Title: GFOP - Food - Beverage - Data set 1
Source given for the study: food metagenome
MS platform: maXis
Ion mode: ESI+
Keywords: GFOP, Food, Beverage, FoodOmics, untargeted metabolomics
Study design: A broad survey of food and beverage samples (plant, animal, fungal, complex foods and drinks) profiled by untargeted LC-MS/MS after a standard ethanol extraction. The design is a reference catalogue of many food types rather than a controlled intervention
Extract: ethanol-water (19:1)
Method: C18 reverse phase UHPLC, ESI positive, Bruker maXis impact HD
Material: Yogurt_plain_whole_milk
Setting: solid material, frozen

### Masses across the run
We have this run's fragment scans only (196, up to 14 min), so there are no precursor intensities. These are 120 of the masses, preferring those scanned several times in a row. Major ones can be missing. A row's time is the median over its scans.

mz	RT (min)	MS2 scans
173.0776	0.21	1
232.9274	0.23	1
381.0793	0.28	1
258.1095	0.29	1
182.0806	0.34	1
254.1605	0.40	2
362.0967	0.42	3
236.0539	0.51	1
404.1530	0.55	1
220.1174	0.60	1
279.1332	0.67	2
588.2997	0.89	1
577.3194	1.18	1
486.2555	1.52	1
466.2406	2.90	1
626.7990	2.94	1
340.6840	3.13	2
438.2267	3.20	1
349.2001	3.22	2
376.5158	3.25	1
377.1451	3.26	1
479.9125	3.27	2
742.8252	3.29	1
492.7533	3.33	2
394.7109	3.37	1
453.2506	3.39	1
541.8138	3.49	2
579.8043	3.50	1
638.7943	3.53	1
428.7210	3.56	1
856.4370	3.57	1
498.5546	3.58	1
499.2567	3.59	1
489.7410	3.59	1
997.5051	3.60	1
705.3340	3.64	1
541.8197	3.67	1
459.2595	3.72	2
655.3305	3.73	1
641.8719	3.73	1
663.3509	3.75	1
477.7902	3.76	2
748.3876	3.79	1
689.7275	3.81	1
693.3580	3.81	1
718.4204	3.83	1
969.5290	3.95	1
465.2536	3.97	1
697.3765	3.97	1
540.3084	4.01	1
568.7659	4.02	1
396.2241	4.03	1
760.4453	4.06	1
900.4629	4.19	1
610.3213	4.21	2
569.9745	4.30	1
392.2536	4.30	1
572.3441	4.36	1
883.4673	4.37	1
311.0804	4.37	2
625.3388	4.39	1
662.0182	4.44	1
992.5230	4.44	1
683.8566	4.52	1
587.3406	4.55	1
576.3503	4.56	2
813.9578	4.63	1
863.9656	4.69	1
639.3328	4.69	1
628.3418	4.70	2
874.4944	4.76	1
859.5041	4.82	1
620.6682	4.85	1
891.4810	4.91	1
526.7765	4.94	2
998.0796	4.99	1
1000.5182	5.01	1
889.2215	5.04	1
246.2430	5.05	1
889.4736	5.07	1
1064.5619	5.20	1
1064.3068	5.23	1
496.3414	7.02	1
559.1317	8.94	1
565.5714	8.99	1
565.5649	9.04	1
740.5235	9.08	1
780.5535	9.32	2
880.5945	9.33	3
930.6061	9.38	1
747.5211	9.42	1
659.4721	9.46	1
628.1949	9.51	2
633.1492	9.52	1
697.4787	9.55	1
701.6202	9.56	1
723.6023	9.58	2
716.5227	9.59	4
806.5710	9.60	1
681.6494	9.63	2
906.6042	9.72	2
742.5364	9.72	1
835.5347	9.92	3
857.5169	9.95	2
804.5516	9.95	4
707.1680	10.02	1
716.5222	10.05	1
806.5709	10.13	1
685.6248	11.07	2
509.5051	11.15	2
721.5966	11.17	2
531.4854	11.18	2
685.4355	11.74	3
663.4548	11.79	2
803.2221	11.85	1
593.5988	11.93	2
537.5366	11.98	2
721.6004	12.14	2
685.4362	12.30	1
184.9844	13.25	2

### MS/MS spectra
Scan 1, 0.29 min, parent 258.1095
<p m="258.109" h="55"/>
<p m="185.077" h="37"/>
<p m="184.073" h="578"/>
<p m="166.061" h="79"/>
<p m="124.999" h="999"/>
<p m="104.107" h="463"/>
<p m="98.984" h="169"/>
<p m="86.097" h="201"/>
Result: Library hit: Glycero-3-phosphocholine; C8H20NO6P; [M+H]+; C[N+](C)(C)CCOP(=O)([O-])OCC(O)CO. (Glycerophospholipids)

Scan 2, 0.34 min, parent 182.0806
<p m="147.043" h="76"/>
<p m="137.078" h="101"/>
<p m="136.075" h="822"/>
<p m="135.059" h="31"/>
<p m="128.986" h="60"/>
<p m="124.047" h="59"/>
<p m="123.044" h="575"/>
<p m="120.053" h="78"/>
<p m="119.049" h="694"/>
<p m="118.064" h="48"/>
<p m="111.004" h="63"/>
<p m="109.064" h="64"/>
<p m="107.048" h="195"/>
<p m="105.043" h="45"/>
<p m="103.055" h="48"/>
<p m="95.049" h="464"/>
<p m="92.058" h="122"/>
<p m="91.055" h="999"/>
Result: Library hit: Tyrosine; C9H11NO3; [M+H]+; NC(Cc1ccc(O)cc1)C(=O)O. Belongs to Carboxylic acids and derivatives.

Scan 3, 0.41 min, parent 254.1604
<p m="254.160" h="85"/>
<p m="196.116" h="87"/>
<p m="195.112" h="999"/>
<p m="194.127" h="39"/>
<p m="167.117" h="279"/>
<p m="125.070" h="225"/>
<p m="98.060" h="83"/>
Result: [M+H]+ of C11H19N5O2; a weak lead is Verpacamide A, NC(N)=NCCCC1NC(=O)C2CCCN2C1=O or something close to it. Estimated probability 0.68. Class: Carboxylic acids and derivatives.

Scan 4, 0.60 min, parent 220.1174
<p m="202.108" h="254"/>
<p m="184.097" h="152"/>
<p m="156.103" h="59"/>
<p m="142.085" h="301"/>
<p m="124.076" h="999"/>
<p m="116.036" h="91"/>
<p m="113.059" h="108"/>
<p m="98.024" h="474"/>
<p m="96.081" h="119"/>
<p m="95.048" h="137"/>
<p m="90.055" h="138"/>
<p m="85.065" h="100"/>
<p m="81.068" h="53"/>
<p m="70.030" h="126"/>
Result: Best structure, with high confidence: pantothenic acid, CC(C)(CO)C(O)C(=O)NCCC(=O)O (C9H17NO5, [M+H]+). Estimated probability 0.95. Class: Organooxygen compounds.
Chance of each structure for C9H17NO5 [M+H]+:
- pantothenic acid, CC(C)(CO)C(O)C(=O)NCCC(=O)O 95%
- something else 5%

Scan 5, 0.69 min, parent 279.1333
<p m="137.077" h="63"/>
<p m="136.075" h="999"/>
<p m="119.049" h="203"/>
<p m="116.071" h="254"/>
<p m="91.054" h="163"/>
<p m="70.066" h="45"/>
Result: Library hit: tyrosyl-proline; C14H18N2O4; [M+H]+; NC(Cc1ccc(O)cc1)C(=O)N1CCCC1C(=O)O. Compound class: Organic acids and derivatives / Carboxylic acids and derivatives.

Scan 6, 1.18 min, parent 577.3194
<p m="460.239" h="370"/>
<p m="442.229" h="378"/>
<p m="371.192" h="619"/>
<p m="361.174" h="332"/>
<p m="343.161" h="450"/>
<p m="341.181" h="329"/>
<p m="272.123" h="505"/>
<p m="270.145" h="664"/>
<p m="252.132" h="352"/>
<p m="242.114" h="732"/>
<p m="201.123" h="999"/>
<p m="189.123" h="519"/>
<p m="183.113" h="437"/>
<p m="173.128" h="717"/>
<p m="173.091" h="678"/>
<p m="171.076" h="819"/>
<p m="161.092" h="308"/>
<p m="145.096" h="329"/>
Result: Likely CC(NC(=O)C(NC(=O)C(CO)NC(=O)C(NC(=O)C(N)C(C)C)C(C)O)C(C)O)C(=O)NC(C(=O)O)C(C)C or a close isomer (C24H44N6O10, [M+H]+). Estimated probability 0.71. Class: Carboxylic acids and derivatives.

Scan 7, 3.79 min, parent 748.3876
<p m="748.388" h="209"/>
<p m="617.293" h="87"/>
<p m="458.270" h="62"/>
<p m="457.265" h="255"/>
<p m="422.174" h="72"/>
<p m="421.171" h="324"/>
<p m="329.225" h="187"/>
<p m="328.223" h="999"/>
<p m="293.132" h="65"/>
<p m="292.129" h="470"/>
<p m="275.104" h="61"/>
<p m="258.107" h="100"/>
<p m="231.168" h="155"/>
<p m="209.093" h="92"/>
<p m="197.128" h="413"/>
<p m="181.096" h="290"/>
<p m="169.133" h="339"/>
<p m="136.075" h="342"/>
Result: [M+H]+ of C35H53N7O11; a weak lead is CC(C)CC(NC(=O)C(NC(=O)C1CCCN1C(=O)C(CCC(=O)O)NC(=O)C(CCC(N)=O)NC(=O)C(N)Cc1ccc(O)cc1)C(C)C)C(=O)O or something close to it. Estimated probability 0.52. Class: Carboxylic acids and derivatives.

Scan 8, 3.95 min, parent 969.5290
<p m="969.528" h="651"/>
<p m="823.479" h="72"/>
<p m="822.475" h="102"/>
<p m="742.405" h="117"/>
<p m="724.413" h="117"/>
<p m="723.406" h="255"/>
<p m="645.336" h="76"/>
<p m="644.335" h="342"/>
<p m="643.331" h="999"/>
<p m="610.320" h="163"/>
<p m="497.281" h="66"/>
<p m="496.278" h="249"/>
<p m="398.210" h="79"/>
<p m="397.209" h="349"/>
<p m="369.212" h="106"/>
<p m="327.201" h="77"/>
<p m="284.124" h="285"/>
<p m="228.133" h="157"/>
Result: [M+H]+ of C43H72N10O15; a weak lead is CCC(C)C(NC(=O)C(CCC(=O)O)NC(=O)CNC(=O)C1CCCN1C(=O)C(NC(=O)C(CC(N)=O)NC(=O)C(N)CC(C)C)C(C)C)C(=O)NC(C(=O)NC(CCC(=O)O)C(=O)O)C(C)C or something close to it. Estimated probability 0.51.

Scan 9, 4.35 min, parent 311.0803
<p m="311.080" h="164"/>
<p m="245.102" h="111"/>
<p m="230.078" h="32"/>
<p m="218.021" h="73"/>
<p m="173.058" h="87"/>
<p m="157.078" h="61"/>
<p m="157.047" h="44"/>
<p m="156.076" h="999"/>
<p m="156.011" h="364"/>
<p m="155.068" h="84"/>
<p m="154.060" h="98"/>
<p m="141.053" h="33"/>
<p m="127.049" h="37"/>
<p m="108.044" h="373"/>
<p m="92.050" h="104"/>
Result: Likely Sulfadimethoxine, COc1cc(NS(=O)(=O)c2ccc(N)cc2)nc(OC)n1 (C12H14N4O4S, [M+H]+). Estimated probability 0.79. Class: Benzene and substituted derivatives.
Chance of each structure for C12H14N4O4S [M+H]+:
- Sulfadimethoxine, COc1cc(NS(=O)(=O)c2ccc(N)cc2)nc(OC)n1 79%
- sulphamoprine, COc1cc(OC)nc(NS(=O)(=O)c2ccc(N)cc2)n1 9%
- Sulfadoxine, COc1ncnc(NS(=O)(=O)c2ccc(N)cc2)c1OC 5%
- something else 7%

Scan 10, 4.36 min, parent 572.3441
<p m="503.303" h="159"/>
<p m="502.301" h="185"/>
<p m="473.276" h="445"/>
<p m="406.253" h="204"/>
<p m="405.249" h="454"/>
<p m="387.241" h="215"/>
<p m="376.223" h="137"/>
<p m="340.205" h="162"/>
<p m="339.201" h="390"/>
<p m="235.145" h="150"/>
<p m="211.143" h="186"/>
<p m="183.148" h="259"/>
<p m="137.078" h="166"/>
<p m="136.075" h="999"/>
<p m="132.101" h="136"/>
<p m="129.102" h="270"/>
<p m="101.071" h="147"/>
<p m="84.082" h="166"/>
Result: [M+H]+ of C30H45N5O6; a weak lead is CC(C)CC(NC(=O)C(Cc1ccccc1)NC(=O)C1CCCN1C(=O)C1CCCN1C(=O)C(N)C(C)C)C(=O)O or something close to it. Estimated probability 0.53. Class: Polypeptides. A better scan would help confirm this.

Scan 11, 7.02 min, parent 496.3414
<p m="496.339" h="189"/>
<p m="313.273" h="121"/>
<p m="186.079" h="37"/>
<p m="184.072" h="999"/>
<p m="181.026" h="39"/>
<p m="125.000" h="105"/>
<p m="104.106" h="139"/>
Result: LPC 16:0, C24H50NO7P, [M+H]+; lysophosphatidylcholine by its class-specific fragments.

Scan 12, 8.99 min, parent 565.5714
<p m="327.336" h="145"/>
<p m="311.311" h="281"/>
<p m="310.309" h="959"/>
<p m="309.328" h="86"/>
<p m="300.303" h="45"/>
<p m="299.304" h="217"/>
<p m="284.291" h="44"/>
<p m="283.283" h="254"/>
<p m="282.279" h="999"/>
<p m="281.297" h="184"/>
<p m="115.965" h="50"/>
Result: [M+H]+ of C36H72N2O2; a weak lead is N-[2-(hexadecanoylamino)ethyl]octadecanamide, CCCCCCCCCCCCCCCCCC(=O)NCCNC(=O)CCCCCCCCCCCCCCC or something close to it. Estimated probability 0.52. Class: Fatty Acyls.
Chance of each structure for C36H72N2O2 [M+H]+:
- N-[2-(hexadecanoylamino)ethyl]octadecanamide, CCCCCCCCCCCCCCCCCC(=O)NCCNC(=O)CCCCCCCCCCCCCCC 43%
- something else 57%

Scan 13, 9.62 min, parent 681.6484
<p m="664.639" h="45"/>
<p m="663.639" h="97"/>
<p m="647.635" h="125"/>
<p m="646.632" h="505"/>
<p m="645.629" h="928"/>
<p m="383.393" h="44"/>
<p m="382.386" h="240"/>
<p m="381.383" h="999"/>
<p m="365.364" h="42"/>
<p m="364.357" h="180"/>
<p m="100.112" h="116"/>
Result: [M+H]+ of C42H84N2O4; a weak lead is CCCCCCC(O)CCCCCCCCCCC(=O)NCCCCCCNC(=O)CCCCCCCCCCC(O)CCCCCC or something close to it. Estimated probability 0.51. Class: Fatty Acyls.

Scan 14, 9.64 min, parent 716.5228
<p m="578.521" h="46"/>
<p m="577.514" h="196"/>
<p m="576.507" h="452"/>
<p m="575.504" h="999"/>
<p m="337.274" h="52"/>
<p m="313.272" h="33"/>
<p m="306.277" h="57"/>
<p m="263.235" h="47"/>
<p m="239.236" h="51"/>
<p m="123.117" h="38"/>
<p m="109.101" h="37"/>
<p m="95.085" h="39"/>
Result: Lipid: PE 34:2 (C39H74NO8P, [M+H]+).

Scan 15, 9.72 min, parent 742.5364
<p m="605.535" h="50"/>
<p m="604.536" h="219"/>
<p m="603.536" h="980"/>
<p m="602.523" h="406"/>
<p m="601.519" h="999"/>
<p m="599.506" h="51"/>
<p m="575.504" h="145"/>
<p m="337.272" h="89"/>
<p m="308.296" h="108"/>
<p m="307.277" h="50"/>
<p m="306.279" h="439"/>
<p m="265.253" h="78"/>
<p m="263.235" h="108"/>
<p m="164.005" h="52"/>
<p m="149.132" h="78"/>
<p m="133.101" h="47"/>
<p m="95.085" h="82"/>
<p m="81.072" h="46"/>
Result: [M+H]+ of PE 36:3, C41H76NO8P (rule-based lipid annotation).

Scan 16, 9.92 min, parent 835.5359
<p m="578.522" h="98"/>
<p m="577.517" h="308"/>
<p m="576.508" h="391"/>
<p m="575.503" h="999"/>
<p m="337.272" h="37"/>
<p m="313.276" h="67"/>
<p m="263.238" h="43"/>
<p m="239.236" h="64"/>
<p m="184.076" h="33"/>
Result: Tentatively the lipid PI 34:2 (C43H79O13P, [M+H]+). Estimated probability 0.64.

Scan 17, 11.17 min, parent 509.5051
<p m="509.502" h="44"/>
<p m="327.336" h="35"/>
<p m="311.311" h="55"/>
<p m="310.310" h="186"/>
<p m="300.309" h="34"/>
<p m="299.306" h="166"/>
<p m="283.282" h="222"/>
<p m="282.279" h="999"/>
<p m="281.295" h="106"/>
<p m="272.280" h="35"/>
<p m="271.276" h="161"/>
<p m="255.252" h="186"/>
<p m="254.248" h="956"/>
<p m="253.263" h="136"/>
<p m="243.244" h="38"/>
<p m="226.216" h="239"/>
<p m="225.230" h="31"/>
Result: [M+H]+ of C32H64N2O2; a weak lead is N-[2-(tetradecanoylamino)ethyl]hexadecanamide, CCCCCCCCCCCCCCCC(=O)NCCNC(=O)CCCCCCCCCCCCC or something close to it. Estimated probability 0.50. Class: Fatty Acyls.

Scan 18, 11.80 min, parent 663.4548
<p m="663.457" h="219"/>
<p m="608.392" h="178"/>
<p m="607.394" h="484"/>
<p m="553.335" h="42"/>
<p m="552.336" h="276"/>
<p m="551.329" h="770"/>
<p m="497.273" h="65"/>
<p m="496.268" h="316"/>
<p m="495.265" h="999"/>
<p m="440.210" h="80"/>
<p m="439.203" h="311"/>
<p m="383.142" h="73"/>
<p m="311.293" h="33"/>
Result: Tris(2,4-di-tert-butylphenyl)phosphate, C42H63O4P, [M+H]+, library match (level 2). SMILES CC(C)(C)c1ccc(OP(=O)(Oc2ccc(C(C)(C)C)cc2C(C)(C)C)Oc2ccc(C(C)(C)C)cc2C(C)(C)C)c(C(C)(C)C)c1. Class: Organic phosphoric acids and derivatives.

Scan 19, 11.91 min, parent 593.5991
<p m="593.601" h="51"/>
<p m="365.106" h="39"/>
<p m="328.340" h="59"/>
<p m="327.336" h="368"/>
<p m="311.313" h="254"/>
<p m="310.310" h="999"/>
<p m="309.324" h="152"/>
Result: Likely CCCCCCCCCCCCCCCCCC(=O)NCCNC(=O)CCCCCCCCCCCCCCCCC or a close isomer (C38H76N2O2, [M+H]+). Estimated probability 0.75. Class: Fatty Acyls.

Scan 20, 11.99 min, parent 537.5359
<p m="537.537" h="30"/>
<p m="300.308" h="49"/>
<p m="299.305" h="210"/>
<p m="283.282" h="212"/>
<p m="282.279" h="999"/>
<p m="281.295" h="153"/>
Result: [M+H]+ of C34H68N2O2; a weak lead is N-[2-(hexadecanoylamino)ethyl]hexadecanamide, CCCCCCCCCCCCCCCC(=O)NCCNC(=O)CCCCCCCCCCCCCCC or something close to it. Estimated probability 0.68. Class: Fatty Acyls.

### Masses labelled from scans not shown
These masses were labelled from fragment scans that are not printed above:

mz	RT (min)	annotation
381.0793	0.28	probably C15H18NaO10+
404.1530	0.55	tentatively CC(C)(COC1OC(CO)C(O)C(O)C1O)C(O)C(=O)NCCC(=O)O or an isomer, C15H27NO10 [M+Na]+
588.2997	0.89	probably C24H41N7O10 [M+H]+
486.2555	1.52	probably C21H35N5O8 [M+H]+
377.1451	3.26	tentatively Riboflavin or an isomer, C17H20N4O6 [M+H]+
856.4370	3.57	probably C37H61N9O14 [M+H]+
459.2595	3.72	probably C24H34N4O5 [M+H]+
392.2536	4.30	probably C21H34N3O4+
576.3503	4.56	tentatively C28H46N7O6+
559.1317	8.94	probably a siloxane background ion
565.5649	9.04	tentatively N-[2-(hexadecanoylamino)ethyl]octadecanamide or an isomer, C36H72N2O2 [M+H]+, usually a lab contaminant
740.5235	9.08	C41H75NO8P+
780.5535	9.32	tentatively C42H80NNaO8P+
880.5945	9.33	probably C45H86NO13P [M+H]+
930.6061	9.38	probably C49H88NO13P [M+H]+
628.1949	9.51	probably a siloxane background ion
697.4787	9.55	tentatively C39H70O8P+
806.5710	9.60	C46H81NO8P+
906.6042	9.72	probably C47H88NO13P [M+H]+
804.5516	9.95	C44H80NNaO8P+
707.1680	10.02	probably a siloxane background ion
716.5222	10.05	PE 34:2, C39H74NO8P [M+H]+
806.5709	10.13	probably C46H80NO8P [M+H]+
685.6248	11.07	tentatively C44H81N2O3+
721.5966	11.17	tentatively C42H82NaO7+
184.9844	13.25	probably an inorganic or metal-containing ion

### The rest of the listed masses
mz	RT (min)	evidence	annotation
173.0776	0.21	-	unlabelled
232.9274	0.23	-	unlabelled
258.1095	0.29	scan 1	putatively Glycero-3-phosphocholine, C8H20NO6P [M+H]+
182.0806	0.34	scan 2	putatively Tyrosine, C9H11NO3 [M+H]+
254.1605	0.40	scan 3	tentatively Verpacamide A or an isomer, C11H19N5O2 [M+H]+
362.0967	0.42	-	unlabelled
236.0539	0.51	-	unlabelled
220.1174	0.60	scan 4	pantothenic acid, C9H17NO5 [M+H]+
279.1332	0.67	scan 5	putatively tyrosyl-proline, C14H18N2O4 [M+H]+
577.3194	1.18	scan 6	likely CC(NC(=O)C(NC(=O)C(CO)NC(=O)C(NC(=O)C(N)C(C)C)C(C)O)C(C)O)C(=O)NC(C(=O)O)C(C)C or an isomer, C24H44N6O10 [M+H]+
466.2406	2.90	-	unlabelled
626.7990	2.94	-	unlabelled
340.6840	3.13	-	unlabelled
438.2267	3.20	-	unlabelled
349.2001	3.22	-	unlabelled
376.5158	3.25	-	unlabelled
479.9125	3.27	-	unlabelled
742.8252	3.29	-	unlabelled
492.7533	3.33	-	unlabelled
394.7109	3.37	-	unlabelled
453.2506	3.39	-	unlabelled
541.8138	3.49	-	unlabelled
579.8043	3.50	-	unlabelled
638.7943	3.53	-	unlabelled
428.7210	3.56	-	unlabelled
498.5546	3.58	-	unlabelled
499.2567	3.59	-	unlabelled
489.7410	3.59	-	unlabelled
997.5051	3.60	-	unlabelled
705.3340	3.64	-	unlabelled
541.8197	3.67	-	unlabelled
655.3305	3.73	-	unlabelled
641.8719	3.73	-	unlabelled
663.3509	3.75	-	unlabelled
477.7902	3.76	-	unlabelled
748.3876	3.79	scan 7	tentatively CC(C)CC(NC(=O)C(NC(=O)C1CCCN1C(=O)C(CCC(=O)O)NC(=O)C(CCC(N)=O)NC(=O)C(N)Cc1ccc(O)cc1)C(C)C)C(=O)O or an isomer, C35H53N7O11 [M+H]+
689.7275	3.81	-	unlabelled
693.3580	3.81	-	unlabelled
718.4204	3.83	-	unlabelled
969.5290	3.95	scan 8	tentatively CCC(C)C(NC(=O)C(CCC(=O)O)NC(=O)CNC(=O)C1CCCN1C(=O)C(NC(=O)C(CC(N)=O)NC(=O)C(N)CC(C)C)C(C)C)C(=O)NC(C(=O)NC(CCC(=O)O)C(=O)O)C(C)C or an isomer, C43H72N10O15 [M+H]+
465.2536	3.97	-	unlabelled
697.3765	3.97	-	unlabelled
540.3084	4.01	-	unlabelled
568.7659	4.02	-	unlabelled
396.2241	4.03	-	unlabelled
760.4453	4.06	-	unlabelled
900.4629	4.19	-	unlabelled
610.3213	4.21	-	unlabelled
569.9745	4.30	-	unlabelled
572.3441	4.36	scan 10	tentatively CC(C)CC(NC(=O)C(Cc1ccccc1)NC(=O)C1CCCN1C(=O)C1CCCN1C(=O)C(N)C(C)C)C(=O)O or an isomer, C30H45N5O6 [M+H]+
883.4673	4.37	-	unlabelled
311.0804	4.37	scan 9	likely Sulfadimethoxine, C12H14N4O4S [M+H]+, often an added standard
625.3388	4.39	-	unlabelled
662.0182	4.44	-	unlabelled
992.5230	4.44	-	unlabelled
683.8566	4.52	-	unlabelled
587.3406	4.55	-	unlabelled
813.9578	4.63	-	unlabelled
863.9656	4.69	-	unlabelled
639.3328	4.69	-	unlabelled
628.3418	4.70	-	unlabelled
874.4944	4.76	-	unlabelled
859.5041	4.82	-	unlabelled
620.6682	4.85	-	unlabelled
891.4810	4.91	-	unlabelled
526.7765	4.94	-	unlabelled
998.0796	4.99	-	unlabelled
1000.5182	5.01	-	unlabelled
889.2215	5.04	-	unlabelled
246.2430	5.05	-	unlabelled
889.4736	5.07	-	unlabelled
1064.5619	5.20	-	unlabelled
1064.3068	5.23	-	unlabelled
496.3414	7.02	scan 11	LPC 16:0, C24H50NO7P [M+H]+
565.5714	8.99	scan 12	tentatively N-[2-(hexadecanoylamino)ethyl]octadecanamide or an isomer, C36H72N2O2 [M+H]+, usually a lab contaminant
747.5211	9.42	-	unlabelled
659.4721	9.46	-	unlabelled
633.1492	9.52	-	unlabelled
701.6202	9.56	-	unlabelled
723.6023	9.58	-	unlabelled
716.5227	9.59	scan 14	PE 34:2, C39H74NO8P [M+H]+
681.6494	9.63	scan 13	tentatively CCCCCCC(O)CCCCCCCCCCC(=O)NCCCCCCNC(=O)CCCCCCCCCCC(O)CCCCCC or an isomer, C42H84N2O4 [M+H]+, usually a lab contaminant
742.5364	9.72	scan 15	PE 36:3, C41H76NO8P [M+H]+
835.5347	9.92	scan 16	tentatively PI 34:2, C43H79O13P [M+H]+
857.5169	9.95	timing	probably [M+Na]+ of the molecule that gives 835.5347 (tentatively PI 34:2)
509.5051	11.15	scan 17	tentatively N-[2-(tetradecanoylamino)ethyl]hexadecanamide or an isomer, C32H64N2O2 [M+H]+, usually a lab contaminant
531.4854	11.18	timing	probably [M+Na]+ of the molecule that gives 509.5051 (C32H64N2O2), usually a lab contaminant
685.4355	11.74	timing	probably [M+Na]+ of the molecule that gives 663.4548 (putatively Tris(2,4-di-tert-butylphenyl)phosphate), usually a lab contaminant
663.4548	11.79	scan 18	putatively Tris(2,4-di-tert-butylphenyl)phosphate, C42H63O4P [M+H]+, usually a lab contaminant
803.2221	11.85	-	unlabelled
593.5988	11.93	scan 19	likely CCCCCCCCCCCCCCCCCC(=O)NCCNC(=O)CCCCCCCCCCCCCCCCC or an isomer, C38H76N2O2 [M+H]+, usually a lab contaminant
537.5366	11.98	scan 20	tentatively N-[2-(hexadecanoylamino)ethyl]hexadecanamide or an isomer, C34H68N2O2 [M+H]+, usually a lab contaminant
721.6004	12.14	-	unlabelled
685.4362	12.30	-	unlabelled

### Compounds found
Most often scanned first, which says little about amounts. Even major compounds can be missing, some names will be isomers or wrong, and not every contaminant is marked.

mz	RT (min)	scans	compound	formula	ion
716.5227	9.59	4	PE 34:2	C39H74NO8P	[M+H]+
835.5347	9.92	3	tentatively PI 34:2	C43H79O13P	[M+H]+
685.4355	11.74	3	putatively Tris(2,4-di-tert-butylphenyl)phosphate, usually a lab contaminant	C42H63O4P	probably [M+Na]+
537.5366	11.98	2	tentatively N-[2-(hexadecanoylamino)ethyl]hexadecanamide or an isomer, usually a lab contaminant	C34H68N2O2	[M+H]+
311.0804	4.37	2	likely Sulfadimethoxine, often an added standard	C12H14N4O4S	[M+H]+
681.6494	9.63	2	tentatively CCCCCCC(O)CCCCCCCCCCC(=O)NCCCCCCNC(=O)CCCCCCCCCCC(O)CCCCCC or an isomer, usually a lab contaminant	C42H84N2O4	[M+H]+
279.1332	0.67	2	putatively tyrosyl-proline	C14H18N2O4	[M+H]+
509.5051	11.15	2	tentatively N-[2-(tetradecanoylamino)ethyl]hexadecanamide or an isomer, usually a lab contaminant	C32H64N2O2	[M+H]+
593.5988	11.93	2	likely CCCCCCCCCCCCCCCCCC(=O)NCCNC(=O)CCCCCCCCCCCCCCCCC or an isomer, usually a lab contaminant	C38H76N2O2	[M+H]+
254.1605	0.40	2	tentatively Verpacamide A or an isomer	C11H19N5O2	[M+H]+
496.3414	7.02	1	LPC 16:0	C24H50NO7P	[M+H]+
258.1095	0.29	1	putatively Glycero-3-phosphocholine	C8H20NO6P	[M+H]+
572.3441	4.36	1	tentatively CC(C)CC(NC(=O)C(Cc1ccccc1)NC(=O)C1CCCN1C(=O)C1CCCN1C(=O)C(N)C(C)C)C(=O)O or an isomer	C30H45N5O6	[M+H]+
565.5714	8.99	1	tentatively N-[2-(hexadecanoylamino)ethyl]octadecanamide or an isomer, usually a lab contaminant	C36H72N2O2	[M+H]+
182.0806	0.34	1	putatively Tyrosine	C9H11NO3	[M+H]+
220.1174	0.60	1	pantothenic acid	C9H17NO5	[M+H]+
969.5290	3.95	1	tentatively CCC(C)C(NC(=O)C(CCC(=O)O)NC(=O)CNC(=O)C1CCCN1C(=O)C(NC(=O)C(CC(N)=O)NC(=O)C(N)CC(C)C)C(C)C)C(=O)NC(C(=O)NC(CCC(=O)O)C(=O)O)C(C)C or an isomer	C43H72N10O15	[M+H]+
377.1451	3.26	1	tentatively Riboflavin or an isomer	C17H20N4O6	[M+H]+
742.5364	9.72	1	PE 36:3	C41H76NO8P	[M+H]+
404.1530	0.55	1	tentatively CC(C)(COC1OC(CO)C(O)C(O)C1O)C(O)C(=O)NCCC(=O)O or an isomer	C15H27NO10	[M+Na]+
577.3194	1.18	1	likely CC(NC(=O)C(NC(=O)C(CO)NC(=O)C(NC(=O)C(N)C(C)C)C(C)O)C(C)O)C(=O)NC(C(=O)O)C(C)C or an isomer	C24H44N6O10	[M+H]+
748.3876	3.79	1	tentatively CC(C)CC(NC(=O)C(NC(=O)C1CCCN1C(=O)C(CCC(=O)O)NC(=O)C(CCC(N)=O)NC(=O)C(N)Cc1ccc(O)cc1)C(C)C)C(=O)O or an isomer	C35H53N7O11	[M+H]+